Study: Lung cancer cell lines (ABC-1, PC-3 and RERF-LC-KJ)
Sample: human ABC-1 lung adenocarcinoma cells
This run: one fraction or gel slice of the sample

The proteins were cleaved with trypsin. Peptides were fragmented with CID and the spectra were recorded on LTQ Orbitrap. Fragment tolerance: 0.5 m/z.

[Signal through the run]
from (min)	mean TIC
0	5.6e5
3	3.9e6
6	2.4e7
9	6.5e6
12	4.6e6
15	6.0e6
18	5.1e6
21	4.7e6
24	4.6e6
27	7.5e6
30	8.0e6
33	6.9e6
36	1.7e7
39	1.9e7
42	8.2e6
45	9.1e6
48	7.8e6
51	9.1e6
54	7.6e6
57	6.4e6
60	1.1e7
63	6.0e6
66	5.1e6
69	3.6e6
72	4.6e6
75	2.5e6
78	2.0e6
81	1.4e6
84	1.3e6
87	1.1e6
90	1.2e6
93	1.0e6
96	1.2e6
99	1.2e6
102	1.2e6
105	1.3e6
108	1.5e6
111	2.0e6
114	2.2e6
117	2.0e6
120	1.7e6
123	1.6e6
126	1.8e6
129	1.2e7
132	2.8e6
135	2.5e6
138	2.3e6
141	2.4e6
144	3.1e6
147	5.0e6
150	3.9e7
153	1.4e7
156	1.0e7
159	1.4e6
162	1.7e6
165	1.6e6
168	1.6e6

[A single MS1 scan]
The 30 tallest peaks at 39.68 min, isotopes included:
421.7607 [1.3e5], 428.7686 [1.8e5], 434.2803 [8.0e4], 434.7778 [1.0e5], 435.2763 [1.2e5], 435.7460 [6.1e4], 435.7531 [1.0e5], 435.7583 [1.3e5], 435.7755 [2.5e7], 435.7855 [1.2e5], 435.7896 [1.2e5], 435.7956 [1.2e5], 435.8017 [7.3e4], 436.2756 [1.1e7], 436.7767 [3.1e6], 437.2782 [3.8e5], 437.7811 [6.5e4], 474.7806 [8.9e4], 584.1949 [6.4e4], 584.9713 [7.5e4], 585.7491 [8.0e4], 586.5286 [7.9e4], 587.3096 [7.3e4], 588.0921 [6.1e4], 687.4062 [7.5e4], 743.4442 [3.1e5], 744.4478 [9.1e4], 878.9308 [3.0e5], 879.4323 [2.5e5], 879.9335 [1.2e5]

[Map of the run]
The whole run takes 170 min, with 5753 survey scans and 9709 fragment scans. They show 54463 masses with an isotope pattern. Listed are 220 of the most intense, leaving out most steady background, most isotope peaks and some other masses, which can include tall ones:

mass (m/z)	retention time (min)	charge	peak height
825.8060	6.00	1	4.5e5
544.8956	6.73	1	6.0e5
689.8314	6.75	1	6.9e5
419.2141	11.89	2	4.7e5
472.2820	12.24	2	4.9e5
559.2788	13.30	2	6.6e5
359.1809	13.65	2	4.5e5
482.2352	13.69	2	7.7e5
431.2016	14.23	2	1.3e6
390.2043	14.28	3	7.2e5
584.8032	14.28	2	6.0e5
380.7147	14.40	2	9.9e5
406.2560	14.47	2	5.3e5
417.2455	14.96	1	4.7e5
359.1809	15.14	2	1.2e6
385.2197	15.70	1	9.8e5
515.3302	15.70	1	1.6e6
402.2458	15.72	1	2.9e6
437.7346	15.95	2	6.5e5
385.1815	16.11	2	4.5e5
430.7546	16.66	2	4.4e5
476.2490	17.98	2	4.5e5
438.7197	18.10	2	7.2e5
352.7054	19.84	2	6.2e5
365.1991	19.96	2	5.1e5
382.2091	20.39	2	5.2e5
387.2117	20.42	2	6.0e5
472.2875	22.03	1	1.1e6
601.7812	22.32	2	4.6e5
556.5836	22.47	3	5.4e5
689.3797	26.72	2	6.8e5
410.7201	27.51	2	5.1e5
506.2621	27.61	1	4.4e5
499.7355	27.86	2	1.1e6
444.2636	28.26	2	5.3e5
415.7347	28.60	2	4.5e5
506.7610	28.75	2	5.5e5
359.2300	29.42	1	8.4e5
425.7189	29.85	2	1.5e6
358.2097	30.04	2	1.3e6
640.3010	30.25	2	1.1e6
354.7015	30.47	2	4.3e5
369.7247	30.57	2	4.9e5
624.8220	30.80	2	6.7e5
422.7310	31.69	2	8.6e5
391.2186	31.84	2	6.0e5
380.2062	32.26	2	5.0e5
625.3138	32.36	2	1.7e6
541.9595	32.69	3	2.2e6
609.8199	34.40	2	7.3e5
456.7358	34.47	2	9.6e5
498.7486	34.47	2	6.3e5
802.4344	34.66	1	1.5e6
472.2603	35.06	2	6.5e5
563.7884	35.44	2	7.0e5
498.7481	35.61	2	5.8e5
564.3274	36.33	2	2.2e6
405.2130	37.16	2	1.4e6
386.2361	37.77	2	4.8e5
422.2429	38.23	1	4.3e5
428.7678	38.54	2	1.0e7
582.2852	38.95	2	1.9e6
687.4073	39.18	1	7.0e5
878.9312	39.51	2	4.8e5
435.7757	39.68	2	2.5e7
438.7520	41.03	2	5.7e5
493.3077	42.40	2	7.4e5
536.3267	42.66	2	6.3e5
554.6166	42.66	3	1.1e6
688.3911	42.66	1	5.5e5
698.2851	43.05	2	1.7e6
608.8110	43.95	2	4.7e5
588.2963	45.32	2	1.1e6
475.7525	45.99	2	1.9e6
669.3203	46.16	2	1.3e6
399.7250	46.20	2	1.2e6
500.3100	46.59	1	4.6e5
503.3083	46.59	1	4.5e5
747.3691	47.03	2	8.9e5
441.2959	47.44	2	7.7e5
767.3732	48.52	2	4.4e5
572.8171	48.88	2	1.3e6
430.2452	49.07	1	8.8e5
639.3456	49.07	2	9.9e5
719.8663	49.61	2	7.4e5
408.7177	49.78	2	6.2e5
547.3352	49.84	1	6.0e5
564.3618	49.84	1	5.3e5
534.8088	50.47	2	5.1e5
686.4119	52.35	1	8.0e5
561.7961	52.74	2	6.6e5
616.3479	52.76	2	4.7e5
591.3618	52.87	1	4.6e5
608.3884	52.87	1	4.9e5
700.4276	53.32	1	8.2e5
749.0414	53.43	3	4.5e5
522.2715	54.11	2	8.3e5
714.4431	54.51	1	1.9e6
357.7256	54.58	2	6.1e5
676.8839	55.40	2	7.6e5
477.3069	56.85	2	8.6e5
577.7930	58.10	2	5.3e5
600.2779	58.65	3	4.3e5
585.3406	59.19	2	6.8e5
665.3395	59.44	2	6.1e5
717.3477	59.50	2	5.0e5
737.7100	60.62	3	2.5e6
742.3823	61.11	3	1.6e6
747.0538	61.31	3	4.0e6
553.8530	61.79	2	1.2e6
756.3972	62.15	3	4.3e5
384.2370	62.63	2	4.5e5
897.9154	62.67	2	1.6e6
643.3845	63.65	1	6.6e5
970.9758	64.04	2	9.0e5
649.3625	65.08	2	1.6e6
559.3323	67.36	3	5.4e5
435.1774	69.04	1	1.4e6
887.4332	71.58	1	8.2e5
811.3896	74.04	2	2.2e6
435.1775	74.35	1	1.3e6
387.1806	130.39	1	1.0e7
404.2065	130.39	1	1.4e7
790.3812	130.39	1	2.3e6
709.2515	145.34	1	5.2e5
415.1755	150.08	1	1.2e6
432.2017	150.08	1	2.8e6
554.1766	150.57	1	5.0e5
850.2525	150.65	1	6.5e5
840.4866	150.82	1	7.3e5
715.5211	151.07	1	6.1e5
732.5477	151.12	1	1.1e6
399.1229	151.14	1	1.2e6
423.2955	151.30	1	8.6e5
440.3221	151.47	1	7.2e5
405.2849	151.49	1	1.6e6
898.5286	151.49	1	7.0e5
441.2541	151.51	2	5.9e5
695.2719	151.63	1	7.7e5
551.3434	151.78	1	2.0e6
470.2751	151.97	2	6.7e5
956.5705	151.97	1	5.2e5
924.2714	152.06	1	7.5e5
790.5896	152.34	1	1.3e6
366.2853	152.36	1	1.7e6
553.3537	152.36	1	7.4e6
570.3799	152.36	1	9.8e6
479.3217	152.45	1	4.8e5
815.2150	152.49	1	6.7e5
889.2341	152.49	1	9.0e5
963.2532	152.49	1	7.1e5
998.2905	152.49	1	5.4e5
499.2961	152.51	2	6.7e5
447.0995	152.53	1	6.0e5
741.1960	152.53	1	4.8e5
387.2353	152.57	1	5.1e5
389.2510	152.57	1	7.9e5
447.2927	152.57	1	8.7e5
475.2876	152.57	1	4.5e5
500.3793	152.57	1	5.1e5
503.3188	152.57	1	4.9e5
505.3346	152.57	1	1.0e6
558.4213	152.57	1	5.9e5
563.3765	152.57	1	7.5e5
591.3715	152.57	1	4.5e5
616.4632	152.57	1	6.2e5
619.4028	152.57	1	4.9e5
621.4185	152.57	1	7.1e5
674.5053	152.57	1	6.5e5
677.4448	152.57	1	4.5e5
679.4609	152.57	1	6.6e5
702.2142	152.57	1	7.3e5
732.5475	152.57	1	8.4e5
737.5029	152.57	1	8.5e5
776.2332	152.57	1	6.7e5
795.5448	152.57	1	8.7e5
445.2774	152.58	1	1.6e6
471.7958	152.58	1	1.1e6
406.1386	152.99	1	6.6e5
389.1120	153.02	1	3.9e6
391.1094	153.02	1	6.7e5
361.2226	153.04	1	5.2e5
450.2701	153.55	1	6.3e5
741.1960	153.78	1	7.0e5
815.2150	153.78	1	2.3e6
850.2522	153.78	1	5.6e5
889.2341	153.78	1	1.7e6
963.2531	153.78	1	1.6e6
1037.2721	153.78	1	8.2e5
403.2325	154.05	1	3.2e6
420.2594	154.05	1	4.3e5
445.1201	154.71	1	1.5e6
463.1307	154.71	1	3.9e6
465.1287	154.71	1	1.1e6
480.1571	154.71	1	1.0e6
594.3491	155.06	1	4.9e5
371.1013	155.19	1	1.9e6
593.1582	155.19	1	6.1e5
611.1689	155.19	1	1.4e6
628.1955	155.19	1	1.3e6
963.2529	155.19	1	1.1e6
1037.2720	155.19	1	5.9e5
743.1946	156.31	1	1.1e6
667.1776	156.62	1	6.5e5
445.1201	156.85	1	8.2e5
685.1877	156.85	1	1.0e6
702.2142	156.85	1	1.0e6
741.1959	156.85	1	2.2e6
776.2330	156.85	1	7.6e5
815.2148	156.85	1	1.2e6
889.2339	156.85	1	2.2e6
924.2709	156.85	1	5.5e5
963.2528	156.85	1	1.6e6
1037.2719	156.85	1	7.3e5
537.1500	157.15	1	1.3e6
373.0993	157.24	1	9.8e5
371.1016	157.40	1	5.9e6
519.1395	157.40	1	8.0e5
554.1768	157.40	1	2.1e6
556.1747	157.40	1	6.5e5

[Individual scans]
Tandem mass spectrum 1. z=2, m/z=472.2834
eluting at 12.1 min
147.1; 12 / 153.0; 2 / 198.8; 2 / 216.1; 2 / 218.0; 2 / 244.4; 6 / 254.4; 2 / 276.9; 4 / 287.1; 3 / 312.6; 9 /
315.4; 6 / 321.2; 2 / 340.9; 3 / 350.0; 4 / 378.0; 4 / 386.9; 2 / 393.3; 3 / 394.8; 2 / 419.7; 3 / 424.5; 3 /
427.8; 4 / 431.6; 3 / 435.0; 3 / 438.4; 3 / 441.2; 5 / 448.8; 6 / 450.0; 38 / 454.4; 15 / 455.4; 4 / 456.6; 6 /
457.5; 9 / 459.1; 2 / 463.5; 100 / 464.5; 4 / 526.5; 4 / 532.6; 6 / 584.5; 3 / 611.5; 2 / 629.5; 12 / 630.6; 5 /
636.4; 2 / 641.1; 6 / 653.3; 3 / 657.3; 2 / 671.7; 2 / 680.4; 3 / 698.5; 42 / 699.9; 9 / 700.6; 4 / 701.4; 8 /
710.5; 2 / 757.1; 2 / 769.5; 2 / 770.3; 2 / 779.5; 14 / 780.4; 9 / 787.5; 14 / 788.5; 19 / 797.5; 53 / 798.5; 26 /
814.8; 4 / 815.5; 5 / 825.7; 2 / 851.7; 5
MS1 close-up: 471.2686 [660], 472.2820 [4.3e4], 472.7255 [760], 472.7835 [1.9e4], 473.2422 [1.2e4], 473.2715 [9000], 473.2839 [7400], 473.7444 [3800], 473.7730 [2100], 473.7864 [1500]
Best candidate: K[Dimethyl]SAPATGGVK
ID confidence: likely, 70%
Lower-ranked matches: [Dimethyl]-KSAPATGGVK (unlikely, 20%)
Source protein: Histone H3.1 (H3C1, P68431) (or a close relative)
Matched peaks, taking the likeliest candidate:
  463.5 parent-H2O++
  797.5 b(9)
  698.5 b(8)
  798.5 b(9) 13C
  779.5 b(9)-H2O
  787.5 y(9)
  629.5 y(7)
  147.1 y(1)
  780.4 b(9)-H2O 13C
  244.4 b(2)
  630.6 y(7) 13C
  584.5 b(6)
  680.4 b(8)-H2O

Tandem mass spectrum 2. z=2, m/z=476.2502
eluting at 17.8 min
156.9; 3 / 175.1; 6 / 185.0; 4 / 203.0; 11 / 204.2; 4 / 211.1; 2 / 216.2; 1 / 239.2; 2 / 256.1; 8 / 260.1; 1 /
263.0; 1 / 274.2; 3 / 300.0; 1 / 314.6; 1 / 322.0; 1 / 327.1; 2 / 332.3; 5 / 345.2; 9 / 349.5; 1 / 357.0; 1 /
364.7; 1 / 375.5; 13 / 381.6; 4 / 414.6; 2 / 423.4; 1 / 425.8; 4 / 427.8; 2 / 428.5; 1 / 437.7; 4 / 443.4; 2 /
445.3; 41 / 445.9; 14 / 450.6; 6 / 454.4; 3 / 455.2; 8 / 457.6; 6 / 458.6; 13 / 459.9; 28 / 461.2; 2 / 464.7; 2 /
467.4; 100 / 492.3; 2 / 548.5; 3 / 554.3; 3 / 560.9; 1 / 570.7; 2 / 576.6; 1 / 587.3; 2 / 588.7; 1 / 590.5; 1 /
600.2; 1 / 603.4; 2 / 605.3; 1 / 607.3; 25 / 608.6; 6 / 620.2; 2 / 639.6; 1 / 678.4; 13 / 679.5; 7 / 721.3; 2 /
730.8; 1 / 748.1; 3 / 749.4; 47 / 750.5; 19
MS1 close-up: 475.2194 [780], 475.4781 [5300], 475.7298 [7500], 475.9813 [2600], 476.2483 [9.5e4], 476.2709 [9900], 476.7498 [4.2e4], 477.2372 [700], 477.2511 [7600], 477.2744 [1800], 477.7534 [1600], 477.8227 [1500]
Best candidate: TTAAFQQGK
ID confidence: confident, 99%
Source protein: U1 small nuclear ribonucleoprotein C (SNRPC, P09234)
Matched peaks:
  467.4 parent-H2O++
  749.4 y(7)
  607.3 y(5)
  750.5 y(7) 13C
  375.5 y(7)++
  678.4 y(6)
  203.0 b(2)
  345.2 b(4)
  256.1 b(3)-H2O
  679.5 y(6) 13C
  175.1 a(2)
  332.3 y(3)
  204.2 y(2)
  425.8 y(8)++
  274.2 b(3)
  327.1 b(4)-H2O
  492.3 b(5)
  620.2 b(6)
  603.4 b(6)-NH3

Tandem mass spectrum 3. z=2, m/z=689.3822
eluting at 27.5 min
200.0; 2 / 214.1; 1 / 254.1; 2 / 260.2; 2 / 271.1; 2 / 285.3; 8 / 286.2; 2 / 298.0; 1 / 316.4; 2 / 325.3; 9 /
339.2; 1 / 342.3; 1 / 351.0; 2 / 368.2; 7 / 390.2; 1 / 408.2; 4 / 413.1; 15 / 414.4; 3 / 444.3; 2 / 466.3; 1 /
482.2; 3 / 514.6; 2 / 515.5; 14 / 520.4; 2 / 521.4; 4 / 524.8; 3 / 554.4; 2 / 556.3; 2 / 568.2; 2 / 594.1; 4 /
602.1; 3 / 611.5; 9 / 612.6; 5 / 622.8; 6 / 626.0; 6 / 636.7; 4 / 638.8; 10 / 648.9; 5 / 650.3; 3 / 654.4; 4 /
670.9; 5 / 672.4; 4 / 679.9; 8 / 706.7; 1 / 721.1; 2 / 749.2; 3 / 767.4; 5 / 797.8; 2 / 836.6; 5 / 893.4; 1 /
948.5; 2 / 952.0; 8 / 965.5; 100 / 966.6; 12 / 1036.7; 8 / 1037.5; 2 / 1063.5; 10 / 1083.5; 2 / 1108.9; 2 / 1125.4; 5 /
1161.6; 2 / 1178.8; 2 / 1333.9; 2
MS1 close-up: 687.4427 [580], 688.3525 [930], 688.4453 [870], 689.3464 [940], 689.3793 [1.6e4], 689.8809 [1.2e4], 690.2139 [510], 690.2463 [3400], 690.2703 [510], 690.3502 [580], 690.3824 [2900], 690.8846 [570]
Best candidate: AQAAAPASVPAQAPK
ID confidence: confident, 99%
Source protein: Large ribosomal subunit protein eL29 (RPL29, P47914)
Matched peaks:
  965.5 y(10)
  413.1 b(5)
  966.6 y(10) 13C
  1063.5 b(12)
  611.5 y(6)
  325.3 b(4)-NH3
  1036.7 y(11)
  679.9 parent-H2O++
  767.4 b(9)
  749.2 b(9)-H2O
  482.2 a(6)
  650.3 b(8)-H2O
  1178.8 y(13)
  1037.5 y(11) 13C

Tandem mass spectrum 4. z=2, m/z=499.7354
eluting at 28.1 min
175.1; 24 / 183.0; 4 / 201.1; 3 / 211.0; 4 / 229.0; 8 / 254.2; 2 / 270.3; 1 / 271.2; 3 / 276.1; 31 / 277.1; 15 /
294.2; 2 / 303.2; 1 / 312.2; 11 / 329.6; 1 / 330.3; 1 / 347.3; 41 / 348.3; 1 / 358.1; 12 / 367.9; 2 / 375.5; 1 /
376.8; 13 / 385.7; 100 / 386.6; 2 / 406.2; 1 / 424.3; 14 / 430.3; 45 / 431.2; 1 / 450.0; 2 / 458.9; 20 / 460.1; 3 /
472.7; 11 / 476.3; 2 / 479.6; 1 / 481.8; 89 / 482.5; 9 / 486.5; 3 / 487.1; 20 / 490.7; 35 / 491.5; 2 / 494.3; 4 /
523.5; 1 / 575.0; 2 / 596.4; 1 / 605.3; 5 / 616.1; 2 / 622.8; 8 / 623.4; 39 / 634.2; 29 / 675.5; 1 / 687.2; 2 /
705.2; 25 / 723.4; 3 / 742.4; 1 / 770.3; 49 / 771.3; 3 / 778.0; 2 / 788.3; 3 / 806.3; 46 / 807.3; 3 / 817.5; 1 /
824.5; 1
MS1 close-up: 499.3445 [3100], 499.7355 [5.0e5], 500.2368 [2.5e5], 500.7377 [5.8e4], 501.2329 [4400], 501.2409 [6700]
Best candidate: EVFEM[Oxidation]ATR
ID confidence: confident, 99%
Source protein: Transforming protein RhoA (RHOA, P61586) (or a close relative)
Matched peaks:
  385.7 y(6)++
  770.3 y(6)
  806.3 b(7)-H2O
  347.3 y(3)
  623.4 y(5)
  490.7 parent-H2O++
  276.1 y(2)
  634.2 b(5)-H2O
  705.2 b(6)-H2O
  175.1 y(1)
  487.1 b(4)-H2O
  376.8 y(6)-H2O++
  358.1 b(3)-H2O
  312.2 y(5)++
  229.0 b(2)
  605.3 y(5)-H2O
  494.3 y(4)
  211.0 b(2)-H2O
  771.3 y(6) 13C
  723.4 b(6)
  807.3 b(7)-H2O 13C
  201.1 a(2)

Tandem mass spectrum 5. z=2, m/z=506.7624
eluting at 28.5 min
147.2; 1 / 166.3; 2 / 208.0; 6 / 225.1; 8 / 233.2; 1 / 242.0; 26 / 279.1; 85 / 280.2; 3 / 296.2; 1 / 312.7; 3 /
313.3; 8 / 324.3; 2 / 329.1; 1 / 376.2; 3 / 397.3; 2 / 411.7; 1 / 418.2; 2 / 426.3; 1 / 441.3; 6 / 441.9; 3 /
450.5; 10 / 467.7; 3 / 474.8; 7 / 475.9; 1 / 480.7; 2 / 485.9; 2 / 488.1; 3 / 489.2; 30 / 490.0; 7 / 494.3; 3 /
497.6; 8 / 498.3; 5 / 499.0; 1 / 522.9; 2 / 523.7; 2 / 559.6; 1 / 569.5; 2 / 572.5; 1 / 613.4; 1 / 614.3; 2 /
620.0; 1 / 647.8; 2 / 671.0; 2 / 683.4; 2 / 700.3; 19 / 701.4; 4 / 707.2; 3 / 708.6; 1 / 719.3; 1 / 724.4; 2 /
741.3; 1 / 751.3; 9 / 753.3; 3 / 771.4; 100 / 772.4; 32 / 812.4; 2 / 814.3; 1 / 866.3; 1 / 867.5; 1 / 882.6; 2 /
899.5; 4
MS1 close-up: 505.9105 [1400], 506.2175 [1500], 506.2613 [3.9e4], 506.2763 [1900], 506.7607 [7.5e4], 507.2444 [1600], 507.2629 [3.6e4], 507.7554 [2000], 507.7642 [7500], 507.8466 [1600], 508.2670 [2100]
Best candidate: IQASTM[Oxidation]AFK
ID confidence: confident, 99%
Source protein: Transgelin-2 (TAGLN2, P37802)
Matched peaks:
  771.4 y(7)
  772.4 y(7) 13C
  242.0 b(2)
  700.3 y(6)
  450.5 y(8)++
  313.3 b(3)
  225.1 b(2)-NH3
  899.5 y(8)
  494.3 y(4)-H2O
  753.3 y(7)-H2O

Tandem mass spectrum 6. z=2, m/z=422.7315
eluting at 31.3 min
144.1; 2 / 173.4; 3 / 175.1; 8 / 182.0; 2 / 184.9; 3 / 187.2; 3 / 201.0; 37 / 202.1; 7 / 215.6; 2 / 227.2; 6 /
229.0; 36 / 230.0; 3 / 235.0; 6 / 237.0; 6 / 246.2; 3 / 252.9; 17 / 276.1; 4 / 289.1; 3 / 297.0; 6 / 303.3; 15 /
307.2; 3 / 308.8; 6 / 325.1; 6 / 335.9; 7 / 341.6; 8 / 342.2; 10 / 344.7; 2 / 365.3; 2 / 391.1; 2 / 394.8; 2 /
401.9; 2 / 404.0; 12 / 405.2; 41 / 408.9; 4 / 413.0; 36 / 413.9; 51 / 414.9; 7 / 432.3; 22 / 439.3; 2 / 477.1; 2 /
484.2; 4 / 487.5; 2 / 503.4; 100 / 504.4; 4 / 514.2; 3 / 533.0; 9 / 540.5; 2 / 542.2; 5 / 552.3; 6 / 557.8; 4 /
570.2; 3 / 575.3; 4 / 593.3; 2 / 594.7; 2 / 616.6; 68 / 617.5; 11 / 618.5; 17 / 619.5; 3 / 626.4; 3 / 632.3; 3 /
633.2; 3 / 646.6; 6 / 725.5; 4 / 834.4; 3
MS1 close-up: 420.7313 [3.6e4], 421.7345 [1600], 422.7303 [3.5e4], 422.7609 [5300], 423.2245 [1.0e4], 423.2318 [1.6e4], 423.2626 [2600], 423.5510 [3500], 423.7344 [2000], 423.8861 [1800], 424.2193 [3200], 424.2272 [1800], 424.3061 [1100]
Best candidate: DLLAEQR
ID confidence: confident, 99%
Source protein: Protein THEM6 (THEM6, Q8WUY1)
Matched peaks:
  503.4 y(4)
  616.6 y(5)
  413.9 parent-H2O++
  201.0 a(2)
  229.0 b(2)
  432.3 y(3)
  303.3 y(2)
  617.5 y(5) 13C
  342.2 b(3)
  175.1 y(1)
  504.4 y(4) 13C

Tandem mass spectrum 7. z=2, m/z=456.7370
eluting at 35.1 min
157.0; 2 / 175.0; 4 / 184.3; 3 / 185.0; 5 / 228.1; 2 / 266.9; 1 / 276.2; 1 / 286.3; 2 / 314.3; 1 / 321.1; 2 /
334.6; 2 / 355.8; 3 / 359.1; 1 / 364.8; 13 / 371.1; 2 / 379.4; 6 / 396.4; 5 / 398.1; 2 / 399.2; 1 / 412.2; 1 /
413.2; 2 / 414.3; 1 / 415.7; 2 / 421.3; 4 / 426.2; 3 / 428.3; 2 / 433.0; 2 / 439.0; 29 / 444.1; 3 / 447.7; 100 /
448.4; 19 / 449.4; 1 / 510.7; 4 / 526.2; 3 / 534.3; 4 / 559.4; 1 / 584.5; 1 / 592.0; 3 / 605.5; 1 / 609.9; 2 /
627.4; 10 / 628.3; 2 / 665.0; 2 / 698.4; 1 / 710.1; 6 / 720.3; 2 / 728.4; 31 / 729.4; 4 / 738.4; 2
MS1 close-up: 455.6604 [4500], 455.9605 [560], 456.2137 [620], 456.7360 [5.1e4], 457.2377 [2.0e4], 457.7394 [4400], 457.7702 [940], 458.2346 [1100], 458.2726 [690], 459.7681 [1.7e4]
Best candidate: ALTTM[Oxidation]GFR
ID confidence: confident, 99%
Source protein: Sorcin (SRI, P30626)
Matched peaks:
  447.7 parent-H2O++
  728.4 y(6)
  364.8 y(6)++
  627.4 y(5)
  379.4 y(3)
  185.0 b(2)
  534.3 b(5)
  421.3 y(7)++
  729.4 y(6) 13C
  526.2 y(4)
  738.4 b(7)
  720.3 b(7)-H2O
  628.3 y(5) 13C

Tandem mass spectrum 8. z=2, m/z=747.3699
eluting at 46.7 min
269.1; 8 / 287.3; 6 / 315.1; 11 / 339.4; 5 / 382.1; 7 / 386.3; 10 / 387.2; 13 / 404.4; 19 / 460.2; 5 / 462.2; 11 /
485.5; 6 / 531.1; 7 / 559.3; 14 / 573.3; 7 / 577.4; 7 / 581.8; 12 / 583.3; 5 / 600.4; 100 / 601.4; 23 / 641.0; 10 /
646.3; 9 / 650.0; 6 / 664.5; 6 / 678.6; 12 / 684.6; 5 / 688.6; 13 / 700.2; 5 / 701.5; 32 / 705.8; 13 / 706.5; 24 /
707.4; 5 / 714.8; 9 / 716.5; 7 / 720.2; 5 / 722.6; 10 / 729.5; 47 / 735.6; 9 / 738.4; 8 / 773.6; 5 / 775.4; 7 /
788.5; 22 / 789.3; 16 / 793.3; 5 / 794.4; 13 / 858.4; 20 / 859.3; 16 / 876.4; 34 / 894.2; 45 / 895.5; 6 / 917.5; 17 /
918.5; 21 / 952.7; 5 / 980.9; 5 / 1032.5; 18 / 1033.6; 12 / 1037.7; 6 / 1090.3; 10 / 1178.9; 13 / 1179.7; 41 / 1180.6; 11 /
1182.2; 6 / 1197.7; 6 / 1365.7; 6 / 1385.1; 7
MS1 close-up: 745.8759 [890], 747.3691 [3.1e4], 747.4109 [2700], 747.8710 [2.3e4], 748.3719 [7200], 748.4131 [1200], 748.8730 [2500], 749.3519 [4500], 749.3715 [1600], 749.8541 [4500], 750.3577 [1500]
Best candidate: GSGIFDESTPVQTR
ID confidence: confident, 99%
Source protein: Jupiter microtubule associated homolog 2 (JPT2, Q9H910)
Matched peaks:
  600.4 y(5)
  1179.7 y(10)
  876.4 b(9)-H2O
  701.5 y(6)
  706.5 b(7)
  601.4 y(5) 13C
  788.5 y(7)
  404.4 y(3)
  1032.5 y(9)
  917.5 y(8)
  559.3 b(6)-H2O
  1033.6 y(9) 13C
  462.2 b(5)
  315.1 b(4)
  1180.6 y(10) 13C
  386.3 y(3)-H2O
  738.4 parent-H2O++
  577.4 b(6)
  775.4 b(8)-H2O
  287.3 a(4)
  793.3 b(8)
  707.4 b(7) 13C
  583.3 y(5)-NH3

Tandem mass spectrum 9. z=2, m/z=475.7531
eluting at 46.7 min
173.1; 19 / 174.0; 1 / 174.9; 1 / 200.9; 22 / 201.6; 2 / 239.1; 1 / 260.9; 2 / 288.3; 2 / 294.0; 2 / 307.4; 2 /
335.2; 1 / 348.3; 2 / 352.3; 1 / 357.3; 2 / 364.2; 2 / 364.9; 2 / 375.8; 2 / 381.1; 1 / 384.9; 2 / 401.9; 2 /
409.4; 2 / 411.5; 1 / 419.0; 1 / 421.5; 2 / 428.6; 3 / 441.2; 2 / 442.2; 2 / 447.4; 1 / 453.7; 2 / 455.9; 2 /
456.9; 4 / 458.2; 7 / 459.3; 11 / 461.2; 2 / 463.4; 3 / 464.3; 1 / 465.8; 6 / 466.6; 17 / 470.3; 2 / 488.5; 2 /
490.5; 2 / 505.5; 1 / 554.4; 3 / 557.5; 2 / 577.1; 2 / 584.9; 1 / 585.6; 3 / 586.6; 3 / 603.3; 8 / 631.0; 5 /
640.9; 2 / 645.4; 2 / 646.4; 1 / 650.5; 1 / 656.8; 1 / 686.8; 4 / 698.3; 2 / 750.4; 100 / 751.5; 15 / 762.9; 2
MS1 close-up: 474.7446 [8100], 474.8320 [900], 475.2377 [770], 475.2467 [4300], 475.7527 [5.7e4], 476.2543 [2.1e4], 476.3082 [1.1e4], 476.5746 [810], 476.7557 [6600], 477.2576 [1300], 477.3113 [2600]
Best candidate: TVFDEAIR
ID confidence: probable, 95%
Source protein: Ras-related C3 botulinum toxin substrate 1 (RAC1, P63000) (or a close relative)
Matched peaks:
  750.4 y(6)
  200.9 b(2)
  173.1 a(2)
  466.6 parent-H2O++
  751.5 y(6) 13C
  603.3 y(5)
  463.4 b(4)
  375.8 y(6)++
  470.3 y(4)-H2O
  645.4 b(6)-H2O
  288.3 y(2)
  646.4 b(6)-H2O 13C

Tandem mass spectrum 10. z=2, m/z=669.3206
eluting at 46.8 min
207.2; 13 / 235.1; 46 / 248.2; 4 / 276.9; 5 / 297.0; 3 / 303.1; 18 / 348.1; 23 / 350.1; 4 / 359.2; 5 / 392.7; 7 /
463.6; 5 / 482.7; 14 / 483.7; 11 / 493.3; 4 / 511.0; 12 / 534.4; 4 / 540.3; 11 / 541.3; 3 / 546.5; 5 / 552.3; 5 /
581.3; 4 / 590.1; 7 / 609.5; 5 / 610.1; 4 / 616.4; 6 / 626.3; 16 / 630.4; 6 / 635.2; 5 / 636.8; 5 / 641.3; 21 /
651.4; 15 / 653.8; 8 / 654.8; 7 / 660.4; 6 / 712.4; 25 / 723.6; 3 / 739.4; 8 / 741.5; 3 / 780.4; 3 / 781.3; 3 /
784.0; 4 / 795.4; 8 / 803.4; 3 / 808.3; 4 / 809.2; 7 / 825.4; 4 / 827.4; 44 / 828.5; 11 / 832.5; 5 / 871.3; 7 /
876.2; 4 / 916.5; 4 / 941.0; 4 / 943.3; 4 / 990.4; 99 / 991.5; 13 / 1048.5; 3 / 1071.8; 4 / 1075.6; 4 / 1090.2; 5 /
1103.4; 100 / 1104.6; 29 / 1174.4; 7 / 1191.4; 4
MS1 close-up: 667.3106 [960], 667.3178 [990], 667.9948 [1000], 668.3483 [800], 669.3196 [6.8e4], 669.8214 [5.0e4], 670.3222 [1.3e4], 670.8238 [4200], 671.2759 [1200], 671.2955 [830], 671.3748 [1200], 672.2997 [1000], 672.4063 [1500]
Best candidate: YALYDATYETK
ID confidence: confident, 99%
Source protein: Cofilin-1 (CFL1, P23528) (or a close relative)
Matched peaks:
  1103.4 y(9)
  990.4 y(8)
  235.1 b(2)
  827.4 y(7)
  1104.6 y(9) 13C
  712.4 y(6)
  348.1 b(3)
  641.3 y(5)
  626.3 b(5)
  207.2 a(2)
  991.5 y(8) 13C
  511.0 b(4)
  828.5 y(7) 13C
  540.3 y(4)
  660.4 parent-H2O++
  552.3 y(9)++
  359.2 y(3)-H2O
  248.2 y(2)
  493.3 b(4)-H2O
  1191.4 b(10)
  943.3 b(8)-H2O
  780.4 b(7)-H2O
  541.3 y(4) 13C

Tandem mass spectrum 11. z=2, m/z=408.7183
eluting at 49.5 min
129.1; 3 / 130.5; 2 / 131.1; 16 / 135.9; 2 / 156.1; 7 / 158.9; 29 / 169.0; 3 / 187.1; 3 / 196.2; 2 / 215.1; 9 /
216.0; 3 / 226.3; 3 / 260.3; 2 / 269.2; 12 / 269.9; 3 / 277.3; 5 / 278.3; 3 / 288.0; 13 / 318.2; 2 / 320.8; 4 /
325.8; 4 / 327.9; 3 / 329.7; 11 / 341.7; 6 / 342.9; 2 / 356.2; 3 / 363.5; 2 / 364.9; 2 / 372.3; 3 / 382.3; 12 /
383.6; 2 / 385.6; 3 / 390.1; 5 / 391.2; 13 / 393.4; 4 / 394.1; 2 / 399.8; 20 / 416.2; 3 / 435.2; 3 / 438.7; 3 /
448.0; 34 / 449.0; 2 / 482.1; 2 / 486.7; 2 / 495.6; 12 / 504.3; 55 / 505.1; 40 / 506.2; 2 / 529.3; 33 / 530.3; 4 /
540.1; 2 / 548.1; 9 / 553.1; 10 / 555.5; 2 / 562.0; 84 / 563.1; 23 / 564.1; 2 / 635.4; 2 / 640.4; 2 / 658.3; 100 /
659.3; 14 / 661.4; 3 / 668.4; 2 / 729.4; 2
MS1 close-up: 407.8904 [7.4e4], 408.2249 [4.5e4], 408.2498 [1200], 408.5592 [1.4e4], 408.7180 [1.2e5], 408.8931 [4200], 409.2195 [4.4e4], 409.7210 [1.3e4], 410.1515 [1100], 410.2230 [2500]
Best candidate: SAEFLLH
ID confidence: confident, 99%
Source protein: Large ribosomal subunit protein uL22 (RPL17, P18621)
Matched peaks:
  658.3 y(5)
  529.3 y(4)
  158.9 b(2)
  399.8 parent-H2O++
  131.1 a(2)
  659.3 y(5) 13C
  288.0 b(3)
  269.2 y(2)
  382.3 y(3)
  329.7 y(5)++
  548.1 b(5)
  156.1 y(1)
  435.2 b(4)
  661.4 b(6)

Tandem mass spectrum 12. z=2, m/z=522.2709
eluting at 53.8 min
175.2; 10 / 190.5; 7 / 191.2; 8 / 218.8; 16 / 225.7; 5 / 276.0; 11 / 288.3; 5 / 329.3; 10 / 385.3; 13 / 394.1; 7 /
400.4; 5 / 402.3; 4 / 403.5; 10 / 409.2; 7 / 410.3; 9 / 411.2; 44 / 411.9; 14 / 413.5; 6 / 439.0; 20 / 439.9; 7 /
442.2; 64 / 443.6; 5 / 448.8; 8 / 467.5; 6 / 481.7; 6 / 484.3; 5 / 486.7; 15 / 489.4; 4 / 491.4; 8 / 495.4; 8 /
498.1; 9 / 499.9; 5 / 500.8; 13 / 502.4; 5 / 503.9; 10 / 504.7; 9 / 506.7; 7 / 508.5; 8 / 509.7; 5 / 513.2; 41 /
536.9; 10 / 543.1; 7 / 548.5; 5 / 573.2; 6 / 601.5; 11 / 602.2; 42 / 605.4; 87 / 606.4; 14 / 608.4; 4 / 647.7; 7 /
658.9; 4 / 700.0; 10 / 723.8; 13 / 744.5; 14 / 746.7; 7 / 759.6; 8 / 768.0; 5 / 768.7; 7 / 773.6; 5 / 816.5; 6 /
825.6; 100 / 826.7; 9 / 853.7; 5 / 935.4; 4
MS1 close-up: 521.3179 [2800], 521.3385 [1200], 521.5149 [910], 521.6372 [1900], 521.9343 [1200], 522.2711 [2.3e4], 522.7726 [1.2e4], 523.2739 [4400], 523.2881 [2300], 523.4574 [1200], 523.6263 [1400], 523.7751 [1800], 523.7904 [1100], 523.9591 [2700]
Best candidate: AFGYYGPLR
ID confidence: confident, 99%
Source protein: Serine/arginine-rich splicing factor 3 (SRSF3, P84103)
Matched peaks:
  825.6 y(7)
  605.4 y(5)
  442.2 y(4)
  602.2 b(5)
  513.2 parent-H2O++
  439.0 b(4)
  218.8 b(2)
  486.7 y(8)++
  606.4 y(5) 13C
  385.3 y(3)
  276.0 b(3)
  175.2 y(1)
  826.7 y(7) 13C
  191.2 a(2)
  439.9 b(4) 13C
  288.3 y(2)

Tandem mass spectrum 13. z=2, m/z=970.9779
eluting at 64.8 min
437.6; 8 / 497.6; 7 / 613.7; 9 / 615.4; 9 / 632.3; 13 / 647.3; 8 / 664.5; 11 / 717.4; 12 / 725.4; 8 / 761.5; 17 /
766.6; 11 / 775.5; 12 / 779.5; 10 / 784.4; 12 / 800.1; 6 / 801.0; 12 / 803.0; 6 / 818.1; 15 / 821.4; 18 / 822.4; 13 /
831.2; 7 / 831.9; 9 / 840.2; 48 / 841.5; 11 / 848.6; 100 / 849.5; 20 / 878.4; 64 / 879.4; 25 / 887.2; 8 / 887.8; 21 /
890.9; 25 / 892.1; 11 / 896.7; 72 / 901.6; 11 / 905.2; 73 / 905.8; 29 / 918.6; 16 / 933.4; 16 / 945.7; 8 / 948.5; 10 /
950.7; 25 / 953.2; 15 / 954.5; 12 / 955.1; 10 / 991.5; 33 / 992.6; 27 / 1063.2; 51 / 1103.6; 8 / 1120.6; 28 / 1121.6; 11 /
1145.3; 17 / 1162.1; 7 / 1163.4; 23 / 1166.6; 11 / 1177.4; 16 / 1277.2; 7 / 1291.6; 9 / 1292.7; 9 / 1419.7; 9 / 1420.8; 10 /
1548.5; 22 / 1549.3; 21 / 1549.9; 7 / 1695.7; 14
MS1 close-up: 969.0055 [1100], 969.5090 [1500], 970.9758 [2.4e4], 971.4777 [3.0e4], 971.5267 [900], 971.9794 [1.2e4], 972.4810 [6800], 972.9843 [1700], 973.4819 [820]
Best candidate: LGEHNIDVLEGNEQFIN
ID confidence: confident, 99%
Source protein: Trypsin (P00761, Sus scrofa), a common contaminant
Matched peaks:
  848.6 b(15)++
  905.2 b(16)++
  878.4 b(8)
  1063.2 y(9)
  991.5 b(9)
  1120.6 b(10)
  879.4 b(8) 13C
  950.7 y(8)
  821.4 y(7)
  761.5 b(7)-H2O
  933.4 y(8)-NH3
  1695.7 b(15)
  632.3 y(5)-H2O
  1121.6 b(10) 13C
  664.5 b(6)
  779.5 b(7)
  1420.8 b(13)
  1291.6 b(12)
  647.3 b(6)-NH3
  1103.6 b(10)-NH3

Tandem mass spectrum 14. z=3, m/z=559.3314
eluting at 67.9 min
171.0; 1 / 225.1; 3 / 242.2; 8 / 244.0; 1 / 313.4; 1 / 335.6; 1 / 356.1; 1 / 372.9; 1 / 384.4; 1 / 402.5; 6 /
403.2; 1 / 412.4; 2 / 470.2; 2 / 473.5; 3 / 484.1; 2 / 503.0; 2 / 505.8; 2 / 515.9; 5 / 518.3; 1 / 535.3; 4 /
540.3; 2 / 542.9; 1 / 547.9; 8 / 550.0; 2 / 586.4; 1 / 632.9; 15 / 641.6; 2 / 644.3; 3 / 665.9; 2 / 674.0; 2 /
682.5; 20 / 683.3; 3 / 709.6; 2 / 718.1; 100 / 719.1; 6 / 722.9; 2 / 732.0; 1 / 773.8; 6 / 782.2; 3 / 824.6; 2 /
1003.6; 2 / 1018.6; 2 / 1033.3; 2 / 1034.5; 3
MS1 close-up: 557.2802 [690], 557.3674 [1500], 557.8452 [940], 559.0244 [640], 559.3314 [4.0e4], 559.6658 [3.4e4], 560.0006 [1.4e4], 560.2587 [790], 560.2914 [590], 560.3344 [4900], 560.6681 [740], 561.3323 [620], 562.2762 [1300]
Best candidate: LQAVEVVITHLAPGTK
ID confidence: confident, 99%
Source protein: Calcium-regulated heat-stable protein 1 (CARHSP1, Q9Y2V2)
Matched peaks:
  718.1 y(14)++
  682.5 y(13)++
  632.9 y(12)++
  242.2 b(2)
  402.5 y(4)
  782.2 y(15)++
  473.5 y(5)

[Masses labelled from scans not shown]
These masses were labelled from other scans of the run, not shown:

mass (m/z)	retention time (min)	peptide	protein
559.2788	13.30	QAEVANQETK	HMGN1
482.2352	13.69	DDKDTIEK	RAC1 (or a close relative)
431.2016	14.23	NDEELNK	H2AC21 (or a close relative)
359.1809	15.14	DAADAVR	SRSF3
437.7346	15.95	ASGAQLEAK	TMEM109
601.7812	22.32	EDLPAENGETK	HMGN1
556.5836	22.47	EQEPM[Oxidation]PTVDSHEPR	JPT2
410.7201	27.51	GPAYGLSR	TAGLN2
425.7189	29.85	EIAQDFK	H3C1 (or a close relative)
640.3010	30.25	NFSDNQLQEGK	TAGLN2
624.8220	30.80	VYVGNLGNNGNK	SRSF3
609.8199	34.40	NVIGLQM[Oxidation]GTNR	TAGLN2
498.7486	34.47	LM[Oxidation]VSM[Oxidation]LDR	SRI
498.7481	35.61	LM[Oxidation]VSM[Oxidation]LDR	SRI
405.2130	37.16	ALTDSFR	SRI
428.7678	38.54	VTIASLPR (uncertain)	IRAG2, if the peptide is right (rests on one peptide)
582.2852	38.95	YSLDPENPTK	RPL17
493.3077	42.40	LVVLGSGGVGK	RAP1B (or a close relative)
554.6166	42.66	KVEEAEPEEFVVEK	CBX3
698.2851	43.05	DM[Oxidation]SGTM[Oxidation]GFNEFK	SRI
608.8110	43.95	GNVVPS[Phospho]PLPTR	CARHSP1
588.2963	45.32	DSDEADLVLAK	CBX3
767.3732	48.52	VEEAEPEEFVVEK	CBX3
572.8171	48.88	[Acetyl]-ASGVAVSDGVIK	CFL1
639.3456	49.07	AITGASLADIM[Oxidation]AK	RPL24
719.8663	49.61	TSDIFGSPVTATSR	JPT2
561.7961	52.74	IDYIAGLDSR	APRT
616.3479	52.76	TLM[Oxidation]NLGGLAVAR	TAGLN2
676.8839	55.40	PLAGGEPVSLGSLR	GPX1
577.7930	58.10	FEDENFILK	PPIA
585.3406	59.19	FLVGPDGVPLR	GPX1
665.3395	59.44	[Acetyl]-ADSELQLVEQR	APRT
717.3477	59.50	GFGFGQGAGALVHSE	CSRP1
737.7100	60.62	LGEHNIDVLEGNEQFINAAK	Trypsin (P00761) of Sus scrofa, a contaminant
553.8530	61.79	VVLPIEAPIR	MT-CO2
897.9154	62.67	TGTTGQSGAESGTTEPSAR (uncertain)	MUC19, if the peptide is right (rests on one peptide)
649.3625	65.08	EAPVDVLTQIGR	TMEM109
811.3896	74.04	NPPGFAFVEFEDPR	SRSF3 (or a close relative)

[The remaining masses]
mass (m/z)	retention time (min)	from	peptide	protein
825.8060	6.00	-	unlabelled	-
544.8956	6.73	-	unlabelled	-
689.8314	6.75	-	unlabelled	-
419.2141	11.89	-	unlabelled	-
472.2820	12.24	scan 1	K[Dimethyl]SAPATGGVK (site uncertain)	H3C1 (or a close relative)
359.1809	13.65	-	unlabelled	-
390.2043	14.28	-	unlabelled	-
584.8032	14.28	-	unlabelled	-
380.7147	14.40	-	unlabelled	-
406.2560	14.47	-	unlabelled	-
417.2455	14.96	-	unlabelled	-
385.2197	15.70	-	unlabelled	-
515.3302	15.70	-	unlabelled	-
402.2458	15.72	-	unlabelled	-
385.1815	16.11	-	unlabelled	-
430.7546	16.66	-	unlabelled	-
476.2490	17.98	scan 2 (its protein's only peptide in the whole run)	TTAAFQQGK	SNRPC (rests on one peptide)
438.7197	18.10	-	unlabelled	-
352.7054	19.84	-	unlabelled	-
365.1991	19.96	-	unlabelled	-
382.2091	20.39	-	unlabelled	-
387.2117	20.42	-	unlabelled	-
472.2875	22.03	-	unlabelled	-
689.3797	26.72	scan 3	AQAAAPASVPAQAPK	RPL29
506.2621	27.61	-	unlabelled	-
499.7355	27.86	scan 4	EVFEM[Oxidation]ATR	RHOA (or a close relative)
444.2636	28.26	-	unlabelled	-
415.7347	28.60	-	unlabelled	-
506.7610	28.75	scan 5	IQASTM[Oxidation]AFK	TAGLN2
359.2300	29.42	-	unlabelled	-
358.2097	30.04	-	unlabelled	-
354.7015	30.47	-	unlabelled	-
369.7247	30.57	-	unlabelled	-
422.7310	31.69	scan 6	DLLAEQR	THEM6
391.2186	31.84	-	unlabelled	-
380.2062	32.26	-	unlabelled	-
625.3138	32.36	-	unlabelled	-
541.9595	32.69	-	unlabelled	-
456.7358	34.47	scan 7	ALTTM[Oxidation]GFR	SRI
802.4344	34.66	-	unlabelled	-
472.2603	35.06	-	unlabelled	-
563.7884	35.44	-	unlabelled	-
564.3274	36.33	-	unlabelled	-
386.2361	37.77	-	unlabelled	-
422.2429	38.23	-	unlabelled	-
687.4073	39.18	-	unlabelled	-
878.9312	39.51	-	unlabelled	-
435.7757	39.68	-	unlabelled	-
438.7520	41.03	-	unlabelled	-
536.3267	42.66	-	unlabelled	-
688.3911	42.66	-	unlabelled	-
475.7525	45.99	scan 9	TVFDEAIR	RAC1 (or a close relative)
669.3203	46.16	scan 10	YALYDATYETK	CFL1 (or a close relative)
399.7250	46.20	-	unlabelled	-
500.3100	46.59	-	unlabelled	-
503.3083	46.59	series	likely a PEG-type polymer or detergent, in a series with steps of C2H4O	-
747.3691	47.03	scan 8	GSGIFDESTPVQTR	JPT2
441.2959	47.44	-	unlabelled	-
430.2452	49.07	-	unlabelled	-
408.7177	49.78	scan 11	SAEFLLH	RPL17
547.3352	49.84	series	likely a PEG-type polymer or detergent, in a series with steps of C2H4O	-
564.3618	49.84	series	likely a PEG-type polymer or detergent, in a series with steps of C2H4O	-
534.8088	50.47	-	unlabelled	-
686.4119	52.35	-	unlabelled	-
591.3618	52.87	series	likely a PEG-type polymer or detergent, in a series with steps of C2H4O	-
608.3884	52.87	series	likely a PEG-type polymer or detergent, in a series with steps of C2H4O	-
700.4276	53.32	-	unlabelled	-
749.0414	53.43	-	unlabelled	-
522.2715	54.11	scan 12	AFGYYGPLR	SRSF3
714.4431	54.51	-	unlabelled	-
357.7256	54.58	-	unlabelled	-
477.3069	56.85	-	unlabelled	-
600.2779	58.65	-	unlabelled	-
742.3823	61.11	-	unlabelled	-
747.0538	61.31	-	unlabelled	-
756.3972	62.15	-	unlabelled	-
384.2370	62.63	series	likely a PEG-type polymer or detergent, in a series with steps of C2H4O	-
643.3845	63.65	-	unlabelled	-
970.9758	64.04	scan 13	LGEHNIDVLEGNEQFIN	Trypsin (P00761) of Sus scrofa, a contaminant
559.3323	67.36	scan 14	LQAVEVVITHLAPGTK	CARHSP1
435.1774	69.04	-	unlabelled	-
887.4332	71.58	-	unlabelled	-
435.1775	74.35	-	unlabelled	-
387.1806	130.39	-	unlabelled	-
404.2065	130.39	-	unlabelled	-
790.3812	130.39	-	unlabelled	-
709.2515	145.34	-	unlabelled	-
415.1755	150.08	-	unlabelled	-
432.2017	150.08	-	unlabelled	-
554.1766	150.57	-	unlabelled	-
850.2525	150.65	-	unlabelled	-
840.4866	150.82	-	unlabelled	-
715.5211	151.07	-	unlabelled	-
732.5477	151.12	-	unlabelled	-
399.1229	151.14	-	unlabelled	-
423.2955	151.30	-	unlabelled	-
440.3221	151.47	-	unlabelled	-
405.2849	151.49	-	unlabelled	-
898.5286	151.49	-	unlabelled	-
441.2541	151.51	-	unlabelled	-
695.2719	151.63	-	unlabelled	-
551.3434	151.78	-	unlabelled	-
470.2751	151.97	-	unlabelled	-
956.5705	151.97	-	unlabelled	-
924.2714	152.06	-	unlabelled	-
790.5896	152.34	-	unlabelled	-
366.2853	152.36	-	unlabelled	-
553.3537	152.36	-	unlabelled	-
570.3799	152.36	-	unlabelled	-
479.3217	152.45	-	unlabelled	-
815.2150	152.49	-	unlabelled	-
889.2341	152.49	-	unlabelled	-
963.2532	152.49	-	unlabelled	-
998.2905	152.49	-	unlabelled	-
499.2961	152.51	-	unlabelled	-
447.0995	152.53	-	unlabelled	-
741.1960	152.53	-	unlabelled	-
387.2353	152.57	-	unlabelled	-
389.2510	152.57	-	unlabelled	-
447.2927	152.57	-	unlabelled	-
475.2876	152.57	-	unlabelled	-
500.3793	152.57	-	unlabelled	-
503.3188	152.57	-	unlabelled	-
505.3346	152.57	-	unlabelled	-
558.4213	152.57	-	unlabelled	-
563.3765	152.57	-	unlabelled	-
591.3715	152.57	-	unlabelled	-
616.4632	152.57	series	likely a PEG-type polymer or detergent, in a series with steps of C2H4O	-
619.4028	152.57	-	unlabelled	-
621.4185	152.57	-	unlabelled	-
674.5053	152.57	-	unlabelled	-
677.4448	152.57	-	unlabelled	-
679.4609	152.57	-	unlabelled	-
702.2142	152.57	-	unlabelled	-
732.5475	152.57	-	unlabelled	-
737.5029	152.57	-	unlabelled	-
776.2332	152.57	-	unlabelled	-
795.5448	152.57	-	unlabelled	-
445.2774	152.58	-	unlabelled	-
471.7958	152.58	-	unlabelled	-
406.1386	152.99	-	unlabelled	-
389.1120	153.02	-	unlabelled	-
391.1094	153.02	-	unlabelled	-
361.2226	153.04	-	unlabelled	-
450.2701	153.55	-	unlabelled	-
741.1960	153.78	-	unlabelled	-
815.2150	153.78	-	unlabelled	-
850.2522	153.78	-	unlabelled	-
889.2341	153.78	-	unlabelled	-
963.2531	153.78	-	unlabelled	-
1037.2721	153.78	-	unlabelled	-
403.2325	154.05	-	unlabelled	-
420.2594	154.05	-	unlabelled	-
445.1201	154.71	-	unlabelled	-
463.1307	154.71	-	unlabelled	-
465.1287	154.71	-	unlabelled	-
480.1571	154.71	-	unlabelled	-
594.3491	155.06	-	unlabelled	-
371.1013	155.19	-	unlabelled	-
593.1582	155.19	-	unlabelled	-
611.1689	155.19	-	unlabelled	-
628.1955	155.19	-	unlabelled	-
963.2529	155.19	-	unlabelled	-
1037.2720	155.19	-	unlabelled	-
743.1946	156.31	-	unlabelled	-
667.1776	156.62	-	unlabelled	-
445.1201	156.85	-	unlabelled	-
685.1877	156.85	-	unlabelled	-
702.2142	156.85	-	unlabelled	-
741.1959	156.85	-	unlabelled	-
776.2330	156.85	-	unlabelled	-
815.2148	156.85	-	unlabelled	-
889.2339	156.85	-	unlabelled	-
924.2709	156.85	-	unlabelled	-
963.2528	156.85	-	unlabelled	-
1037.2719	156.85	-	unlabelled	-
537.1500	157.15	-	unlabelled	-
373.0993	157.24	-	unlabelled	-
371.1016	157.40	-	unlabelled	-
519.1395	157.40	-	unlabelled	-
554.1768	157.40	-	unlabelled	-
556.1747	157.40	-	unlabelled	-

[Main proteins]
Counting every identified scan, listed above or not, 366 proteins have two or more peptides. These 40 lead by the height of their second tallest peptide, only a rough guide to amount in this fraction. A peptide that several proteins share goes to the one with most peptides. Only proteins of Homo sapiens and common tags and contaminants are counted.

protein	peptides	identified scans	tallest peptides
Trypsin (P00761, Sus scrofa), a common contaminant	9	74	1.5e7 2.5e6 2.0e6
Sorcin (SRI, P30626)	9	26	1.9e6 1.7e6 1.4e6
Large ribosomal subunit protein uL22 (RPL17, P18621)	9	23	1.9e6 1.5e6 6.2e5
Histone H3.1 (H3C1, P68431) (or a close relative)	3	6	2.0e6 1.5e6 4.9e5
Cofilin-1 (CFL1, P23528)	11	21	1.3e6 1.3e6 1.1e6
Histone H2A type 2-B (H2AC21, Q8IUE6)	4	13	3.3e6 1.3e6 1.0e5
Serine/arginine-rich splicing factor 3 (SRSF3, P84103)	6	24	2.2e6 1.2e6 8.5e5
Chromobox protein homolog 3 (CBX3, Q13185)	9	22	1.1e6 1.1e6 8.7e5
Ras-related C3 botulinum toxin substrate 1 (RAC1, P63000)	10	15	1.9e6 7.7e5 6.4e5
Jupiter microtubule associated homolog 2 (JPT2, Q9H910)	11	25	8.9e5 7.4e5 5.4e5
Transgelin-2 (TAGLN2, P37802)	13	27	1.1e6 7.3e5 5.5e5
Glutathione peroxidase 1 (GPX1, P07203)	7	15	7.6e5 6.8e5 6.3e5
Non-histone chromosomal protein HMG-14 (HMGN1, P05114)	4	11	6.6e5 6.6e5 4.6e5
Voltage-gated monoatomic cation channel TMEM109 (TMEM109, Q9BVC6)	4	13	1.6e6 6.5e5 2.9e5
Ubiquitin-ribosomal protein eL40 fusion protein (UBA52, P62987) (or a close relative)	4	12	1.5e6 6.4e5 2.1e5
Adenine phosphoribosyltransferase (APRT, P07741)	6	9	6.6e5 6.1e5 3.5e5
Ras-related protein Rap-1b (RAP1B, P61224) (or a close relative)	10	14	7.4e5 5.6e5 3.6e5
Calcium-regulated heat-stable protein 1 (CARHSP1, Q9Y2V2)	7	12	5.4e5 4.7e5 4.1e5
Phosphatidylethanolamine-binding protein 1 (PEBP1, P30086)	9	14	7.1e5 4.3e5 4.2e5
Transforming protein RhoA (RHOA, P61586)	9	14	1.1e6 4.3e5 2.0e5
ADP-ribosylation factor 1 (ARF1, P84077) (or a close relative)	6	14	6.8e5 4.3e5 2.2e5
Cysteine and glycine-rich protein 1 (CSRP1, P21291)	5	9	5.0e5 4.3e5 3.3e5
Cytochrome c oxidase subunit 2 (MT-CO2, P00403)	7	16	1.2e6 4.2e5 3.5e5
Large ribosomal subunit protein eL24 (RPL24, P83731)	8	16	9.9e5 4.0e5 2.2e5
Protein THEM6 (THEM6, Q8WUY1)	5	6	8.6e5 4.0e5 2.1e5
ADP-ribosylation factor 4 (ARF4, P18085)	5	7	4.0e5 3.9e5 2.2e5
Large ribosomal subunit protein eL20 (RPL18A, Q02543)	5	5	4.0e5 3.9e5 3.7e5
Transmembrane emp24 domain-containing protein 10 (TMED10, P49755)	9	13	4.3e5 3.8e5 1.6e5
Lactoylglutathione lyase (GLO1, Q04760)	8	12	4.2e5 3.7e5 2.7e5
NADH dehydrogenase [ubiquinone] 1 beta subcomplex subunit 10 (NDUFB10, O96000)	7	12	5.4e5 3.7e5 3.7e5
Gamma-glutamylcyclotransferase (GGCT, O75223)	9	11	4.2e5 3.6e5 3.5e5
RNA-binding protein 8A (RBM8A, Q9Y5S9)	8	12	3.5e5 3.3e5 1.7e5
Peptidyl-prolyl cis-trans isomerase B (PPIB, P23284)	8	9	3.3e5 3.0e5 1.9e5
H/ACA ribonucleoprotein complex subunit 2 (NHP2, Q9NX24)	5	6	3.8e5 2.6e5 2.2e5
Immortalization up-regulated protein (IMUP, Q9GZP8)	3	5	3.0e5 2.6e5 1.0e5
Isoform 2 of Protein SET (SET, Q01105-2)	6	7	3.2e5 2.5e5 1.4e5
Large ribosomal subunit protein uL11m (MRPL11, Q9Y3B7)	8	13	2.5e5 2.4e5 2.2e5
Deoxyuridine 5'-triphosphate nucleotidohydrolase, mitochondrial (DUT, P33316)	9	16	2.9e5 2.3e5 1.5e5
Membrane-associated progesterone receptor component 2 (PGRMC2, O15173)	8	11	2.4e5 2.3e5 3.8e4
Telomerase RNA component interacting RNase (TRIR, Q9BQ61)	7	11	2.5e5 2.3e5 2.1e5